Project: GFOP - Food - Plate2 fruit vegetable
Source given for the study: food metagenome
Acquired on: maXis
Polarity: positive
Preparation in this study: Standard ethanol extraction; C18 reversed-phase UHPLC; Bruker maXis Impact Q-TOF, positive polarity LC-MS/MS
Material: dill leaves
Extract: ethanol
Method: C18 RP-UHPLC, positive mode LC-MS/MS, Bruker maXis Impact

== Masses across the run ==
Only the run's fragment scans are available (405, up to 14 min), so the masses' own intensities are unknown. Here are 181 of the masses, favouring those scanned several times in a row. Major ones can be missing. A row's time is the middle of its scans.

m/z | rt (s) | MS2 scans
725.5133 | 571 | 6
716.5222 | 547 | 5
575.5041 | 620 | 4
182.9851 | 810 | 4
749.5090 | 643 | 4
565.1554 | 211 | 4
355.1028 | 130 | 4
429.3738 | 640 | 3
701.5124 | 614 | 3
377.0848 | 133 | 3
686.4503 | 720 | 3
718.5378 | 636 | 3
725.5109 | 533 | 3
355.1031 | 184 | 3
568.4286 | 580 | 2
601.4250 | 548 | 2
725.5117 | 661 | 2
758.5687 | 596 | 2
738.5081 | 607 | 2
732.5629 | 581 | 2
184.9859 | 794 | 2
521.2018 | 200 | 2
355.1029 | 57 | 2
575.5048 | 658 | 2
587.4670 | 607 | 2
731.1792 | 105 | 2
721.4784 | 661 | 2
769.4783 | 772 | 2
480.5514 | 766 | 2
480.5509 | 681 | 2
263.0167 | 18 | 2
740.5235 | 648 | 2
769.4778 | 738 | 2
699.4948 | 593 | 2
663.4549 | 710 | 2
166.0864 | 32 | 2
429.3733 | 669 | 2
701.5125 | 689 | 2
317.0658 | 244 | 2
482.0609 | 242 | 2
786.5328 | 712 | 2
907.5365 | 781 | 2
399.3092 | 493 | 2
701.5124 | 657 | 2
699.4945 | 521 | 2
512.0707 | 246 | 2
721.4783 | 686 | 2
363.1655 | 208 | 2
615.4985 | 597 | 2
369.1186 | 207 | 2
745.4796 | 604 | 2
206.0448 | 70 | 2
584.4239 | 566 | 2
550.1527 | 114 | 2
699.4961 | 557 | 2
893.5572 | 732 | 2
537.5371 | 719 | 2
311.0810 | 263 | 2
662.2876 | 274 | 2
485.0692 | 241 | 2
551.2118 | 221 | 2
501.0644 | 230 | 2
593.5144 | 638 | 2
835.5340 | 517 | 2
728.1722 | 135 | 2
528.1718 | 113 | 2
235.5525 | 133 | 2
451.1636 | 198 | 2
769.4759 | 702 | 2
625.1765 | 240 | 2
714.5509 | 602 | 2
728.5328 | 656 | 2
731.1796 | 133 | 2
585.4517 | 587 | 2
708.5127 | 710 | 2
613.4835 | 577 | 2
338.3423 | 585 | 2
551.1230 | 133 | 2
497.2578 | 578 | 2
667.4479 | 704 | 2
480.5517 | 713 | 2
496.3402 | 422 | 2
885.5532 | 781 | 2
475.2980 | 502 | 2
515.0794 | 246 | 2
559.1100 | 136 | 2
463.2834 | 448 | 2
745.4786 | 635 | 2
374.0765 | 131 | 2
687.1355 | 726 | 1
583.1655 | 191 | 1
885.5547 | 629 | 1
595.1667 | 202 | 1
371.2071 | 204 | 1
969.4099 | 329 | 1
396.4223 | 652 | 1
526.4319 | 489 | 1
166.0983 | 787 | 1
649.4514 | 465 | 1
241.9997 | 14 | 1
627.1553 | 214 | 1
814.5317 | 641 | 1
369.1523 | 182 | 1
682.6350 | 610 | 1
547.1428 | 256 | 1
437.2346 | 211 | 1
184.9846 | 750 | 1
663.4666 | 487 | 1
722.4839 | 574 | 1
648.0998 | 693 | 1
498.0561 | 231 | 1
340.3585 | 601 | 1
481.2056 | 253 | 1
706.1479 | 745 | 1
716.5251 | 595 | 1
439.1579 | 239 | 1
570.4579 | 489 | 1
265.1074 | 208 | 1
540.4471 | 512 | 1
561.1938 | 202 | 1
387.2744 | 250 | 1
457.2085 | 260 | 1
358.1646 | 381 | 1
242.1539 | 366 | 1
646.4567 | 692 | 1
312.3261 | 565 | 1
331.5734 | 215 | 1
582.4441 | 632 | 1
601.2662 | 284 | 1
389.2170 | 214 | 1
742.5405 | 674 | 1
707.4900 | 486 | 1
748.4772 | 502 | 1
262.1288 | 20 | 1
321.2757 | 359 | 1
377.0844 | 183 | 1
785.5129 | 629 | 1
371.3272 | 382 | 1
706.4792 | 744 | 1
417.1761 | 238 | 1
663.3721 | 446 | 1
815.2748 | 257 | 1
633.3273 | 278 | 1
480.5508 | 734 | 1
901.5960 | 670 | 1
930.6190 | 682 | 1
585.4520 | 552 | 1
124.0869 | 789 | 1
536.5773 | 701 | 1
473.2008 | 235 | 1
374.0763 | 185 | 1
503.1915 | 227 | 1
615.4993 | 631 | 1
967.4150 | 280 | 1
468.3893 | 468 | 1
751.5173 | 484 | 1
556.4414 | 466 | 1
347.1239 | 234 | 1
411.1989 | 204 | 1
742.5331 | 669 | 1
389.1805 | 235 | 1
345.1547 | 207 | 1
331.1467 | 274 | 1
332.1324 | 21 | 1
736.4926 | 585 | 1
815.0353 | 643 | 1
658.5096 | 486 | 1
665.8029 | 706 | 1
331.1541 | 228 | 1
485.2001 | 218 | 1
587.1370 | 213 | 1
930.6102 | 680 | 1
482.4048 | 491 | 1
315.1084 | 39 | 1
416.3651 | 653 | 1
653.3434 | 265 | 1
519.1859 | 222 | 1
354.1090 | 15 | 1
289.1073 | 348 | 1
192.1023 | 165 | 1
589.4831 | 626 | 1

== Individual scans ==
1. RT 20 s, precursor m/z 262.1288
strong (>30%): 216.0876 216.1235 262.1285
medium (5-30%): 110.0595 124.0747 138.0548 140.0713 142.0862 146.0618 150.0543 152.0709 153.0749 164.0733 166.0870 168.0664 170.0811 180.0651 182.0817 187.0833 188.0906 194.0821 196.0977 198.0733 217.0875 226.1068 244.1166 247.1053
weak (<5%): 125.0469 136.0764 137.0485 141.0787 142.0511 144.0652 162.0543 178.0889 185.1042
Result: Mycosporine serinol, COC1C(=O)CC(O)(CO)CC1=NC(CO)CO; C11H19NO6, [M+H]+. No standard was run. Confidence 0.94.
Peak assignments: m/z 110.0595 C6H8NO+; m/z 124.0747 C7H10NO+; m/z 136.0764 C8H10NO+; m/z 138.0548 C7H8NO2+; m/z 140.0713 C7H10NO2+; m/z 142.0862 C7H12NO2+; m/z 144.0652 C6H10NO3+; m/z 150.0543 C8H8NO2+; m/z 152.0709 C8H10NO2+; m/z 162.0543 C9H8NO2+; m/z 166.0870 C9H12NO2+; m/z 168.0664 C8H10NO3+; m/z 170.0811 C8H12NO3+ loss of C3H8O3; m/z 180.0651 C9H10NO3+; m/z 182.0817 C9H12NO3+; m/z 194.0821 C10H12NO3+; m/z 196.0977 C10H14NO3+; m/z 216.0876 C9H14NO5+ loss of C2H6O; m/z 216.1235 C10H18NO4+ loss of CH2O2; m/z 226.1068 C11H16NO4+ loss of 2 H2O; m/z 262.1285 C11H20NO6+ precursor
Possible structures for C11H19NO6 [M+H]+ (probability): Mycosporine serinol, COC1C(=O)CC(O)(CO)CC1=NC(CO)CO (0.94); other (0.06)

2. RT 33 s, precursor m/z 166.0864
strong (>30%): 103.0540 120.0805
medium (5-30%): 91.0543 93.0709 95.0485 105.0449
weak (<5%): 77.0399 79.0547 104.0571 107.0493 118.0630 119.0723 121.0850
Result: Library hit: Phenylalanine; C9H11NO2; [M+H]+; NC(Cc1ccccc1)C(=O)O.
Peak assignments: m/z 79.0547 C6H7+ (piece *c1ccccc1); m/z 91.0543 C7H7+ benzyl/tropylium; m/z 95.0485 C6H7O+ loss of C3H5NO; m/z 103.0540 C8H7+ loss of CH5NO2; m/z 120.0805 C8H10N+ phenylalanine immonium

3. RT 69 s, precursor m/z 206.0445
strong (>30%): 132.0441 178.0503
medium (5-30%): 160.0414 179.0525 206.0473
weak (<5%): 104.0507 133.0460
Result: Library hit: xanthurenic acid; C10H7NO4; [M+H]+; c1c(C(=O)O)[nH]c2c(O)cccc2c1=O.
Peak assignments: m/z 132.0441 C8H6NO+ loss of C2H2O3; m/z 178.0503 C9H8NO3+ loss of CO

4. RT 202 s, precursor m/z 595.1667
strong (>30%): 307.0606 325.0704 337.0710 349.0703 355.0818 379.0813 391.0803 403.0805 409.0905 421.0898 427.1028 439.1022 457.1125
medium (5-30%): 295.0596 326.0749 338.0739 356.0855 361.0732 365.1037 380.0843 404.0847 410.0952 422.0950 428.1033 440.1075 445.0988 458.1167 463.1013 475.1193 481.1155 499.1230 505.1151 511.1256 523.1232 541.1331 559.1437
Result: Neutral formula C27H30O15 ([M+H]+); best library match Vicenin 2, SMILES c1(=O)cc(-c2ccc(O)cc2)oc2c(C3OC(CO)C(O)C(O)C3O)c(O)c(C3OC(CO)C(O)C(O)C3O)c(O)c12. The spectrum does not separate it from 5,7-dihydroxy-3-(4-hydroxyphenyl)-6,8-bis[3,4,5-trihydroxy-6-(hydroxymethyl)oxan-2-yl]chromen-4-one (O=c1c(-c2ccc(O)cc2)coc2c(C3OC(CO)C(O)C(O)C3O)c(O)c(C3OC(CO)C(O)C(O)C3O)c(O)c12).
Peak assignments: m/z 295.0596 C17H11O5+; m/z 307.0606 C18H11O5+; m/z 325.0704 C18H13O6+; m/z 337.0710 C19H13O6+; m/z 355.0818 C19H15O7+; m/z 427.1028 C22H19O9+; m/z 457.1125 C23H21O10+; m/z 463.1013 C25H19O9+; m/z 499.1230 C25H23O11+; m/z 523.1232 C27H23O11+; m/z 541.1331 C27H25O12+ loss of 3 H2O; m/z 559.1437 C27H27O13+ loss of 2 H2O

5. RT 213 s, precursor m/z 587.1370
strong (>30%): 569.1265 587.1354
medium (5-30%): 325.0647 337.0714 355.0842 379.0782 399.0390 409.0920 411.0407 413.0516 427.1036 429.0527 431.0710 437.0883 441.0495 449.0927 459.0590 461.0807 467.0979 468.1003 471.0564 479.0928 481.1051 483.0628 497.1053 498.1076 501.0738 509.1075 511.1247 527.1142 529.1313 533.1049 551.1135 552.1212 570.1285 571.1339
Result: [M+Na]+ of C26H28O14: Isoschaftoside, O=c1cc(-c2ccc(O)cc2)oc2c(C3OC(CO)C(O)C(O)C3O)c(O)c(C3OCC(O)C(O)C3O)c(O)c12, or an isomer much like it. Confidence 0.90. Likely class: Flavonoids. Another ion of the same compound would help confirm this.
Peak assignments: m/z 337.0714 C19H13O6+; m/z 355.0842 C10H20NaO12+; m/z 379.0782 C19H16NaO7+; m/z 409.0920 C22H17O8+; m/z 413.0516 C20H13O10+; m/z 427.1036 C22H19O9+; m/z 437.0883 C23H17O9+; m/z 449.0927 C17H21O14+; m/z 467.0979 C24H19O10+; m/z 497.1053 C23H22NaO11+ loss of C3H6O3; m/z 509.1075 C26H21O11+; m/z 511.1247 C26H23O11+; m/z 527.1142 C24H24NaO12+ loss of C2H4O2; m/z 529.1313 C24H26NaO12+ loss of C2H2O2; m/z 569.1265 C26H26NaO13+ loss of H2O; m/z 587.1354 C26H28NaO14+ precursor

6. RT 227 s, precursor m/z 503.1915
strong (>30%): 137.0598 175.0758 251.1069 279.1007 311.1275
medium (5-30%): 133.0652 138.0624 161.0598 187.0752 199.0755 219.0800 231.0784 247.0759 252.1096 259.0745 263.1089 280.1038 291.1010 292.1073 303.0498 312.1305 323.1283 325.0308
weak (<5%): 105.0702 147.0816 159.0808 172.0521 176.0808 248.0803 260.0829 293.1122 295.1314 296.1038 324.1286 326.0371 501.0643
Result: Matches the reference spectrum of Dehydrodiconiferyl alcohol 4-O-beta-D-glucopyranoside. Formula C26H32O11, ion [M+H-H2O]+, structure COc1cc(C2Oc3c(OC)cc(C=CCO)cc3C2CO)ccc1OC1OC(CO)C(O)C(O)C1O. A positional isomer or stereoisomer could give the same spectrum.
Peak assignments: m/z 105.0702 C8H9+; m/z 133.0652 C9H9O+; m/z 137.0598 C8H9O2+; m/z 159.0808 C11H11O+; m/z 161.0598 C10H9O2+; m/z 175.0758 C11H11O2+; m/z 187.0752 C12H11O2+; m/z 199.0755 C13H11O2+; m/z 219.0800 C16H11O+; m/z 247.0759 C17H11O2+; m/z 251.1069 C17H15O2+; m/z 259.0745 C18H11O2+; m/z 279.1007 C18H15O3+; m/z 291.1010 C19H15O3+; m/z 311.1275 C19H19O4+; m/z 323.1283 C20H19O4+

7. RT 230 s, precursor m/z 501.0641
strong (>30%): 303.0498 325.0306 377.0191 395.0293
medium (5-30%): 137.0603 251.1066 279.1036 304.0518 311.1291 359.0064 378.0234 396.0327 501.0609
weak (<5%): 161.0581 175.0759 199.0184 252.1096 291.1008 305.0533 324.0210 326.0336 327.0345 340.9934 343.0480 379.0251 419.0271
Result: [M+Na]+ of C21H18O13; a weak lead is Quercetin-3-O-glucuronide, O=C(O)C1OC(Oc2c(-c3ccc(O)c(O)c3)oc3cc(O)cc(O)c3c2=O)C(O)C(O)C1O or something close to it. Confidence 0.61.
Peak assignments: m/z 137.0603 C8H9O2+; m/z 251.1066 C17H15O2+; m/z 303.0498 C15H11O7+; m/z 325.0306 C15H10NaO7+; m/z 501.0609 C21H18NaO13+ precursor
Possible structures for C21H18O13 [M+Na]+ (probability): Quercetin-3-O-glucuronide, O=C(O)C1OC(Oc2c(-c3ccc(O)c(O)c3)oc3cc(O)cc(O)c3c2=O)C(O)C(O)C1O (0.29); Hypolaetin 8-glucuronide, O=C(O)C1OC(Oc2c(O)cc(O)c3c(=O)cc(-c4ccc(O)c(O)c4)oc23)C(O)C(O)C1O (0.07); O=C(O)C1OC(Oc2cc3oc(-c4ccc(O)c(O)c4)cc(=O)c3c(O)c2O)C(O)C(O)C1O (0.05); other (0.59)

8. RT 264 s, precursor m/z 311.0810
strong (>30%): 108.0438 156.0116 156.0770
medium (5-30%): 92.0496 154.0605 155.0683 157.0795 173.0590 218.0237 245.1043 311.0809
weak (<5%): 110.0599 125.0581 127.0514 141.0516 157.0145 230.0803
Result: [M+H]+ of C12H14N4O4S, probably Sulfadimethoxine, COc1cc(NS(=O)(=O)c2ccc(N)cc2)nc(OC)n1. Confidence 0.79.
Peak assignments: m/z 92.0496 C6H6N+ (piece *c1ccc(N)cc1); m/z 108.0438 C6H6NO+; m/z 154.0605 C6H8N3O2+ (piece *Nc1cc(OC)nc(OC)n1); m/z 156.0116 C6H6NO2S+ (piece *S(=O)(=O)c1ccc(N)cc1); m/z 156.0770 C6H10N3O2+ (piece *Nc1cc(OC)nc(OC)n1); m/z 218.0237 C6H8N3O4S+ (piece *S(=O)(=O)Nc1cc(OC)nc(OC)n1); m/z 311.0809 C12H15N4O4S+ precursor
Possible structures for C12H14N4O4S [M+H]+ (probability): Sulfadimethoxine, COc1cc(NS(=O)(=O)c2ccc(N)cc2)nc(OC)n1 (0.79); sulphamoprine, COc1cc(OC)nc(NS(=O)(=O)c2ccc(N)cc2)n1 (0.09); Sulfadoxine, COc1ncnc(NS(=O)(=O)c2ccc(N)cc2)c1OC (0.05); other (0.07)

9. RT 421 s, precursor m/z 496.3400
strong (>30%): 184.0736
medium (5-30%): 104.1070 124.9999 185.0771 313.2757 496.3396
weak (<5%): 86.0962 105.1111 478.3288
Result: Level 3: LPC 16:0 | C24H50NO7P | [M+H]+.
Peak assignments: m/z 86.0962 C5H12N+; m/z 104.1070 C5H14NO+; m/z 124.9999 C2H6O4P+; m/z 184.0736 C5H15NO4P+; m/z 496.3396 C24H51NO7P+ precursor

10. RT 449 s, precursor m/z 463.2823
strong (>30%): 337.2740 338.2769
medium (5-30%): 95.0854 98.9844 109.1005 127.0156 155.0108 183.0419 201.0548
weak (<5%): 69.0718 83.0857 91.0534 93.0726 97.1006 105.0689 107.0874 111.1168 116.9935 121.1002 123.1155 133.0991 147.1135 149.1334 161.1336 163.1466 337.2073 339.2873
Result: [M+H]+ of C23H43O7P; a weak lead is CCCCCC=CCC=CCCCCCCCC(=O)OCC(O)COP(=O)(O)OCC or something close to it. Confidence 0.52.
Peak assignments: m/z 95.0854 C7H11+; m/z 98.9844 H4O4P+; m/z 109.1005 C8H13+; m/z 127.0156 C2H8O4P+; m/z 155.0108 C3H8O5P+; m/z 183.0419 C5H12O5P+; m/z 201.0548 C12H9O3+; m/z 337.2740 C21H37O3+
Possible structures for C23H43O7P [M+H]+ (probability): CCCCCC=CCC=CCCCCCCCC(=O)OCC(O)COP(=O)(O)OCC (0.41); CCCCCC=CCC=CCCCCCCCC(=O)OC(CO)COP(=O)(O)OCC (in silico) (0.05); other (0.54)

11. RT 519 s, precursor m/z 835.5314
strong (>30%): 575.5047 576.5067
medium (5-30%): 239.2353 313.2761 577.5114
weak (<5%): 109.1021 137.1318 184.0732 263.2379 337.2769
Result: A weak lead: PI 34:2, C43H79O13P, [M+H]+. Confidence 0.57.
Peak assignments: m/z 263.2379 C18H31O+; m/z 575.5047 C37H67O4+

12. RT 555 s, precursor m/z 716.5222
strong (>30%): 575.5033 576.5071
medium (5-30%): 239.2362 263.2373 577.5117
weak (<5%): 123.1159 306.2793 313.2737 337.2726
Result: [M+H]+ of PE 34:2, C39H74NO8P (rule-based lipid annotation).
Peak assignments: m/z 239.2362 C16H31O+; m/z 263.2373 C18H31O+; m/z 306.2793 C20H36NO+; m/z 575.5033 C37H67O4+

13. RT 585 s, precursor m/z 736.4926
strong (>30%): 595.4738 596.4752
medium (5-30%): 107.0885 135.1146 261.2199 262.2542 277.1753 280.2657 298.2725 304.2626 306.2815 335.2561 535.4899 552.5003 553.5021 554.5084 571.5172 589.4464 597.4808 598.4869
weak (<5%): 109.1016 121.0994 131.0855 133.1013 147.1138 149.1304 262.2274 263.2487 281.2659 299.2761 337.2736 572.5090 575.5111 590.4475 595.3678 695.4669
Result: [M+H]+ of PE 36:6, C41H70NO8P (rule-based lipid annotation).
Peak assignments: m/z 304.2626 C20H34NO+; m/z 337.2736 C21H37O3+; m/z 552.5003 C34H66NO4+; m/z 595.4738 C39H63O4+

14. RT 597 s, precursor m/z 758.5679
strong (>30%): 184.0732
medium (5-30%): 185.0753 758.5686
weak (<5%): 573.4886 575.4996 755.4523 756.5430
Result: [M+H]+ of PC 34:2, C42H80NO8P (rule-based lipid annotation).
Peak assignments: m/z 184.0732 C5H15NO4P+; m/z 758.5686 C42H81NO8P+ precursor

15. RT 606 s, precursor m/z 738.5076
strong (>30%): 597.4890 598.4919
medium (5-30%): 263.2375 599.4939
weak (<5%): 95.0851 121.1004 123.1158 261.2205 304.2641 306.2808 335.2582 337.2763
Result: [M+H]+ of PE 36:5, C41H72NO8P (rule-based lipid annotation).
Peak assignments: m/z 121.1004 C9H13+; m/z 263.2375 C18H31O+; m/z 597.4890 C39H65O4+

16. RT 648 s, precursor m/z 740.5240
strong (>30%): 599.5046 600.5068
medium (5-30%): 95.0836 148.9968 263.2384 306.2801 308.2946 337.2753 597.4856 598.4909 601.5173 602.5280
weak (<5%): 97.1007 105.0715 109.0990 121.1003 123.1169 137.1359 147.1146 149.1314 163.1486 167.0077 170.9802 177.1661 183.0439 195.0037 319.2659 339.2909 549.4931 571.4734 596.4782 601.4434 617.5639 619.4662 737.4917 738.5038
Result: Lipid: PE 36:4 (C41H74NO8P, [M+H]+).
Peak assignments: m/z 121.1003 C9H13+; m/z 306.2801 C20H36NO+; m/z 308.2946 C20H38NO+; m/z 599.5046 C39H67O4+; m/z 601.5173 C39H69O4+

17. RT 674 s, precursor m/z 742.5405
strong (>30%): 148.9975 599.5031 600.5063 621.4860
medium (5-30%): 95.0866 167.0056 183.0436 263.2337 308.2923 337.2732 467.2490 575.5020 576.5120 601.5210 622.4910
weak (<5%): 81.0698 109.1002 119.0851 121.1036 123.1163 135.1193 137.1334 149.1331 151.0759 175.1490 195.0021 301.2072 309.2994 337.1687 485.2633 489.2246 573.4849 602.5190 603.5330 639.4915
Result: [M+NH4]+ of C41H73O8P; a weak lead is CCCCCC=CCC=CCCCCCCCC(=O)OCC(COP(=O)(O)OCC)OC(=O)CCCCCCCC=CCC=CCCCCC or something close to it. Confidence 0.62.
Peak assignments: m/z 123.1163 C9H15+; m/z 183.0436 C12H7O2+; m/z 337.2732 C21H37O3+; m/z 575.5020 C37H67O4+; m/z 599.5031 C39H67O4+; m/z 601.5210 C39H69O4+; m/z 621.4860 C34H70O7P+

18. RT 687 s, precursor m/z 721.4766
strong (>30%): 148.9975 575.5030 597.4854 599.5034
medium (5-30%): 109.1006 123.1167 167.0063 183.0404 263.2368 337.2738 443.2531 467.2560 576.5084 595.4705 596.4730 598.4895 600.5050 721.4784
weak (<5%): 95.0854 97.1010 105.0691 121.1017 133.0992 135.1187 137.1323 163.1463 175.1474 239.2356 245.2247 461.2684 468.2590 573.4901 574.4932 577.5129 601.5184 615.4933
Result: [M+Na]+ of C39H71O8P: CCC=CCC=CCC=CCCCCCCCC(=O)OC(COC(=O)CCCCCCCCCCCCCCC)COP(=O)(O)OCC, or an isomer much like it. Confidence 0.92. Likely class: Glycerophospholipids.
Peak assignments: m/z 109.1006 C8H13+; m/z 123.1167 C9H15+; m/z 148.9975 C2H7NaO4P+; m/z 263.2368 C18H31O+; m/z 337.2738 C21H37O3+; m/z 443.2531 C21H41NaO6P+; m/z 467.2560 C25H40O6P+; m/z 597.4854 C37H66NaO4+; m/z 599.5034 C37H68NaO4+; m/z 721.4784 C39H71NaO8P+ precursor
Possible structures for C39H71O8P [M+Na]+ (probability): CCC=CCC=CCC=CCCCCCCCC(=O)OC(COC(=O)CCCCCCCCCCCCCCC)COP(=O)(O)OCC (0.22); CCCC=CCC=CCCCCCCCC(=O)OC(COC(=O)CCCCCCCC=CCCCCCCCC)COP(=O)(O)OCC (0.04); CCC=CCC=CCC=CCCCCCCCCCC(=O)OC(COC(=O)CCCCCCCCCCCCC)COP(=O)(O)OCC (0.03); other (0.71)

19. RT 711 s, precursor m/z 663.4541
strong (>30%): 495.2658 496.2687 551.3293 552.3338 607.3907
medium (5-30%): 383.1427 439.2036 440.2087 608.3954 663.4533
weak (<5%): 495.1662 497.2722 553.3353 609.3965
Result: [M+H]+, C42H63O4P, CC(C)(C)c1ccc(OP(=O)(Oc2ccc(C(C)(C)C)cc2C(C)(C)C)Oc2ccc(C(C)(C)C)cc2C(C)(C)C)c(C(C)(C)C)c1, Tris(2,4-di-tert-butylphenyl)phosphate [level 2].
Peak assignments: m/z 439.2036 C26H32O4P+; m/z 495.2658 C30H40O4P+; m/z 551.3293 C34H48O4P+; m/z 607.3907 C38H56O4P+ loss of C4H8; m/z 663.4533 C42H64O4P+ precursor

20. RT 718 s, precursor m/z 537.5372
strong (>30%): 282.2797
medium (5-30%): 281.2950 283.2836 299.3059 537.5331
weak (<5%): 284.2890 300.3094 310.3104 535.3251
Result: [M+H]+ of C34H68N2O2; a weak lead is N-[2-(hexadecanoylamino)ethyl]hexadecanamide, CCCCCCCCCCCCCCCC(=O)NCCNC(=O)CCCCCCCCCCCCCCC or something close to it. Confidence 0.68. Likely class: Fatty Acyls.
Peak assignments: m/z 281.2950 C18H37N2+; m/z 282.2797 C18H36NO+; m/z 299.3059 C18H39N2O+; m/z 537.5331 C34H69N2O2+ precursor

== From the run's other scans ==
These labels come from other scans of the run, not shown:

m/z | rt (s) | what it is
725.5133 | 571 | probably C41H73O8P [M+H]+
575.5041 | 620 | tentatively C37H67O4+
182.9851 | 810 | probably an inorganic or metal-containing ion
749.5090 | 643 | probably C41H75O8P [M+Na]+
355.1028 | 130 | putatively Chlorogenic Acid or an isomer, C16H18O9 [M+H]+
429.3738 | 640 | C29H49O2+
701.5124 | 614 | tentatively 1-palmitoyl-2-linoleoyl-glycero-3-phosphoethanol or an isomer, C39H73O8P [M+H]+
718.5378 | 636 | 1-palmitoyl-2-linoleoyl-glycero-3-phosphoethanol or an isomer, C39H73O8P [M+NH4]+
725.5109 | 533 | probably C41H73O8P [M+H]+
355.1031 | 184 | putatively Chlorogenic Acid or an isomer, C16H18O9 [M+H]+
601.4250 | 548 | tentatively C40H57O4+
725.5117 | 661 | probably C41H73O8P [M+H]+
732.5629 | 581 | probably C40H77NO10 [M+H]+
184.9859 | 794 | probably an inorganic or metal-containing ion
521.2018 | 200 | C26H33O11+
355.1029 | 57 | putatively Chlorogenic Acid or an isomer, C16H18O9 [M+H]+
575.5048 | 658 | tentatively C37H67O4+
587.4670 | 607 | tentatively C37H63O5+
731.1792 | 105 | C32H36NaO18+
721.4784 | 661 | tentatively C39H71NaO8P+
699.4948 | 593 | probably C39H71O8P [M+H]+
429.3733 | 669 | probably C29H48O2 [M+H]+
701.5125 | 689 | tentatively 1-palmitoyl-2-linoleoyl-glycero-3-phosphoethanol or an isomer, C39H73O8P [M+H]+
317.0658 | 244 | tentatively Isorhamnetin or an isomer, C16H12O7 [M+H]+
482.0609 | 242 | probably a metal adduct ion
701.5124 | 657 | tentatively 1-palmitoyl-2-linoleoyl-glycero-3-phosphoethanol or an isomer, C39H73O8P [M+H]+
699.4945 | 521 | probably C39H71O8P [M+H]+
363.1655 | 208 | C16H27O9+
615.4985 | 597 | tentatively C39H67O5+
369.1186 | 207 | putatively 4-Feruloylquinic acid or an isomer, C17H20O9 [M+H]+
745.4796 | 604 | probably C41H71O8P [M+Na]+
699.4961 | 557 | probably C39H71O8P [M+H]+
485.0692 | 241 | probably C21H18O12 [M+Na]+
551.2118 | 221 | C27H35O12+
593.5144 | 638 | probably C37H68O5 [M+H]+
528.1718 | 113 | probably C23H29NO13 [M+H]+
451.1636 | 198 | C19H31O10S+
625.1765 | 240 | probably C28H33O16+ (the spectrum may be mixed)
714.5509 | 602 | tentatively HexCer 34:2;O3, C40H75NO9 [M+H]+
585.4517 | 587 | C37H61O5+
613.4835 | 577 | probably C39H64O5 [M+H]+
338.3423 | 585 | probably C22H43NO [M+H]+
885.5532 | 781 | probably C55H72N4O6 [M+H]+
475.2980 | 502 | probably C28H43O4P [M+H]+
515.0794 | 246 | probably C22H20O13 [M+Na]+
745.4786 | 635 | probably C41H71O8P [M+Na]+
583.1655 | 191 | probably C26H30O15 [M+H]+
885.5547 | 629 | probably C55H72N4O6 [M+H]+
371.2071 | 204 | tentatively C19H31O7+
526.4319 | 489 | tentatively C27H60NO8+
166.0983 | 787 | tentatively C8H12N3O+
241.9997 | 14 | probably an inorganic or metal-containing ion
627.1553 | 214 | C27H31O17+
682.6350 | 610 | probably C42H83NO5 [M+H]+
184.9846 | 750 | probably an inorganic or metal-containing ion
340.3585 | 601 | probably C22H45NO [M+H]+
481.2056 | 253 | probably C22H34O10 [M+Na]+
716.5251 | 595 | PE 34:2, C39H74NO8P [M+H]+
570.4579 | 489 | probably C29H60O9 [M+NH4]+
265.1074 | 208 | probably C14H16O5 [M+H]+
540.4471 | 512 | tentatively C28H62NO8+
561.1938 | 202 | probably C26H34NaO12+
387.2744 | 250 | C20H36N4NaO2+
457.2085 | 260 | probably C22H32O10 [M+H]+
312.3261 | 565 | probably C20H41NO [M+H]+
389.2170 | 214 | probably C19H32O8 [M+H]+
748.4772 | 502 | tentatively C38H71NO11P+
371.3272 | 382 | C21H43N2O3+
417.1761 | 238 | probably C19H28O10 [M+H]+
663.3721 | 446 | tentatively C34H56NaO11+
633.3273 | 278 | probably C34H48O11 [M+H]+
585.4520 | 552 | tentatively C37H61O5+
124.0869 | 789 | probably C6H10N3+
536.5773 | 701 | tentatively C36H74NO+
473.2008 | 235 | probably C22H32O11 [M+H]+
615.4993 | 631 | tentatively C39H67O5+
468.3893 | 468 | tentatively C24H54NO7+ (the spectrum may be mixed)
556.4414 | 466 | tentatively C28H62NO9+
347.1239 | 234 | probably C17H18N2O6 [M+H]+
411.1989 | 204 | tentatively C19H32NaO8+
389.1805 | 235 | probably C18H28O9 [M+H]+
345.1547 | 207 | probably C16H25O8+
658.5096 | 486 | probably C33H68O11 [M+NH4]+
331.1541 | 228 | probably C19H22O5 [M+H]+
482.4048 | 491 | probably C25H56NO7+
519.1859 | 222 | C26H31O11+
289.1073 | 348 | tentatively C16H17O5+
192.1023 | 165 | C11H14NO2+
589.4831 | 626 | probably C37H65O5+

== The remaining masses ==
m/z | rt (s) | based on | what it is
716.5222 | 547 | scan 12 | PE 34:2, C39H74NO8P [M+H]+
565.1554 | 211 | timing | probably [M+H]+ of the molecule that gives 587.1370 (likely Isoschaftoside or an isomer)
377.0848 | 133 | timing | probably [M+Na]+ of the molecule that gives 355.1028 (putatively Chlorogenic Acid or an isomer)
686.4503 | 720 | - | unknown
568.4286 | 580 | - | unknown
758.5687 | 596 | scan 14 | PC 34:2, C42H80NO8P [M+H]+
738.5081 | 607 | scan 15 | PE 36:5, C41H72NO8P [M+H]+
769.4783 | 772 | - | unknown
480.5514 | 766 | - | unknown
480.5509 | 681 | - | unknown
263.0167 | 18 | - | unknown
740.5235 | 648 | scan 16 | PE 36:4, C41H74NO8P [M+H]+
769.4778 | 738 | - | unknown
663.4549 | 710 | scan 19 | putatively Tris(2,4-di-tert-butylphenyl)phosphate, C42H63O4P [M+H]+, usually a lab contaminant
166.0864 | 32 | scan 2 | putatively Phenylalanine, C9H11NO2 [M+H]+
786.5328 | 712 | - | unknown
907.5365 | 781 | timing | probably [M+Na]+ of the molecule that gives 885.5532 (C55H72N4O6)
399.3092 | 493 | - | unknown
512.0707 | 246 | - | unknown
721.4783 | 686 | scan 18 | CCC=CCC=CCC=CCCCCCCCC(=O)OC(COC(=O)CCCCCCCCCCCCCCC)COP(=O)(O)OCC or an isomer, C39H71O8P [M+Na]+
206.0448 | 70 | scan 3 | putatively xanthurenic acid, C10H7NO4 [M+H]+
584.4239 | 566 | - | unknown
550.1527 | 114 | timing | probably [M+Na]+ of the molecule that gives 528.1718 (C23H29NO13)
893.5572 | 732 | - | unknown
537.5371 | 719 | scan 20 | tentatively N-[2-(hexadecanoylamino)ethyl]hexadecanamide or an isomer, C34H68N2O2 [M+H]+, usually a lab contaminant
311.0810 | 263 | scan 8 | likely Sulfadimethoxine, C12H14N4O4S [M+H]+, often an added standard
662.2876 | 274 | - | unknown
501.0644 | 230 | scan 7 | tentatively Quercetin-3-O-glucuronide or an isomer, C21H18O13 [M+Na]+
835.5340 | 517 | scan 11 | tentatively PI 34:2, C43H79O13P [M+H]+
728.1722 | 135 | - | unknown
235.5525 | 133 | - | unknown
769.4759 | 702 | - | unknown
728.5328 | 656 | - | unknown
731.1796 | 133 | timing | probably [2M+Na]+ of the molecule that gives 355.1028 (putatively Chlorogenic Acid or an isomer)
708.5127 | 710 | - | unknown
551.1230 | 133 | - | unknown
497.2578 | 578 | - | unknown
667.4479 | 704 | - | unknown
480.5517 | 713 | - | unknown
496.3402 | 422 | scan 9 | LPC 16:0, C24H50NO7P [M+H]+
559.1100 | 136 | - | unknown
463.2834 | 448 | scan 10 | tentatively CCCCCC=CCC=CCCCCCCCC(=O)OCC(O)COP(=O)(O)OCC or an isomer, C23H43O7P [M+H]+
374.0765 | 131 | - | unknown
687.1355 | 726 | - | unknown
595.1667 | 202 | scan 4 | putatively Vicenin 2 or an isomer, C27H30O15 [M+H]+
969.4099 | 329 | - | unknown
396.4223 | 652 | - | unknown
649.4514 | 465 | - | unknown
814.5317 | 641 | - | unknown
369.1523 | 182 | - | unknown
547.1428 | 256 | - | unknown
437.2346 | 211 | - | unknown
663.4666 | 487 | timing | probably [M+Na]+ of the molecule that gives 658.5096 (C33H68O11)
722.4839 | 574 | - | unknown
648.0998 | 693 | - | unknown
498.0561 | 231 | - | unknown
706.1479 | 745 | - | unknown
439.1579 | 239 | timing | probably [M+Na]+ of the molecule that gives 417.1761 (C19H28O10)
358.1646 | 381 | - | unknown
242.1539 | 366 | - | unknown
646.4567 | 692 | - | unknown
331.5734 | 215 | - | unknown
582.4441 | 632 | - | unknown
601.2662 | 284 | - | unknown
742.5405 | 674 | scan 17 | tentatively CCCCCC=CCC=CCCCCCCCC(=O)OCC(COP(=O)(O)OCC)OC(=O)CCCCCCCC=CCC=CCCCCC or an isomer, C41H73O8P [M+NH4]+
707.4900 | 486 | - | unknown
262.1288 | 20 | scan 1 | Mycosporine serinol, C11H19NO6 [M+H]+
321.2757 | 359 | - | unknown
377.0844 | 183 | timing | probably [M+Na]+ of the molecule that gives 355.1031 (putatively Chlorogenic Acid or an isomer)
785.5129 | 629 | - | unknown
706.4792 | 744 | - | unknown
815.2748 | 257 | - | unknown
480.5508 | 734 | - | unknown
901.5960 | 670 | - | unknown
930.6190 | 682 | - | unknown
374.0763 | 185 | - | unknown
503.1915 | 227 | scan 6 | putatively Dehydrodiconiferyl alcohol 4-O-beta-D-glucopyranoside or an isomer, C26H32O11 [M+H-H2O]+
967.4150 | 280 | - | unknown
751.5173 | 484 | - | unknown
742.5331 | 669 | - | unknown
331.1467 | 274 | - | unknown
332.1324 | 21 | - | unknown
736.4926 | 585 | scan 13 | PE 36:6, C41H70NO8P [M+H]+
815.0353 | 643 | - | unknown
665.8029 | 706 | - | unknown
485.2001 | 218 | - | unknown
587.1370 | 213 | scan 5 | likely Isoschaftoside or an isomer, C26H28O14 [M+Na]+
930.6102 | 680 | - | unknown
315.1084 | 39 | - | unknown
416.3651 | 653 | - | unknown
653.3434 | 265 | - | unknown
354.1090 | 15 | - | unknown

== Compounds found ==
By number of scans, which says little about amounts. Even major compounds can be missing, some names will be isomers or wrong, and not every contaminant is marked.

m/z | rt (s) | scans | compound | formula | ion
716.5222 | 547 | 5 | PE 34:2 | C39H74NO8P | [M+H]+
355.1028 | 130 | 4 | putatively Chlorogenic Acid or an isomer | C16H18O9 | [M+H]+
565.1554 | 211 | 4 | likely Isoschaftoside or an isomer | C26H28O14 | probably [M+H]+
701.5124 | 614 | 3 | tentatively 1-palmitoyl-2-linoleoyl-glycero-3-phosphoethanol or an isomer | C39H73O8P | [M+H]+
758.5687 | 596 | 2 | PC 34:2 | C42H80NO8P | [M+H]+
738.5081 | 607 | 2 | PE 36:5 | C41H72NO8P | [M+H]+
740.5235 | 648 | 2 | PE 36:4 | C41H74NO8P | [M+H]+
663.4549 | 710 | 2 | putatively Tris(2,4-di-tert-butylphenyl)phosphate, usually a lab contaminant | C42H63O4P | [M+H]+
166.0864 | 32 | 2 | putatively Phenylalanine | C9H11NO2 | [M+H]+
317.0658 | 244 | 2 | tentatively Isorhamnetin or an isomer | C16H12O7 | [M+H]+
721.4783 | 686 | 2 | CCC=CCC=CCC=CCCCCCCCC(=O)OC(COC(=O)CCCCCCCCCCCCCCC)COP(=O)(O)OCC or an isomer | C39H71O8P | [M+Na]+
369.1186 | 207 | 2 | putatively 4-Feruloylquinic acid or an isomer | C17H20O9 | [M+H]+
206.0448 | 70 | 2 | putatively xanthurenic acid | C10H7NO4 | [M+H]+
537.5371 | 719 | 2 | tentatively N-[2-(hexadecanoylamino)ethyl]hexadecanamide or an isomer, usually a lab contaminant | C34H68N2O2 | [M+H]+
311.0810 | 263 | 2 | likely Sulfadimethoxine, often an added standard | C12H14N4O4S | [M+H]+
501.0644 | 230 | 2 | tentatively Quercetin-3-O-glucuronide or an isomer | C21H18O13 | [M+Na]+
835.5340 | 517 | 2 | tentatively PI 34:2 | C43H79O13P | [M+H]+
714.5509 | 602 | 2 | tentatively HexCer 34:2;O3 | C40H75NO9 | [M+H]+
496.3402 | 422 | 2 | LPC 16:0 | C24H50NO7P | [M+H]+
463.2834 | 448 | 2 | tentatively CCCCCC=CCC=CCCCCCCCC(=O)OCC(O)COP(=O)(O)OCC or an isomer | C23H43O7P | [M+H]+
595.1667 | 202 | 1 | putatively Vicenin 2 or an isomer | C27H30O15 | [M+H]+
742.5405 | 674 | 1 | tentatively CCCCCC=CCC=CCCCCCCCC(=O)OCC(COP(=O)(O)OCC)OC(=O)CCCCCCCC=CCC=CCCCCC or an isomer | C41H73O8P | [M+NH4]+
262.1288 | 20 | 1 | Mycosporine serinol | C11H19NO6 | [M+H]+
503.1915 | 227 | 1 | putatively Dehydrodiconiferyl alcohol 4-O-beta-D-glucopyranoside or an isomer | C26H32O11 | [M+H-H2O]+
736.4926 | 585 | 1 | PE 36:6 | C41H70NO8P | [M+H]+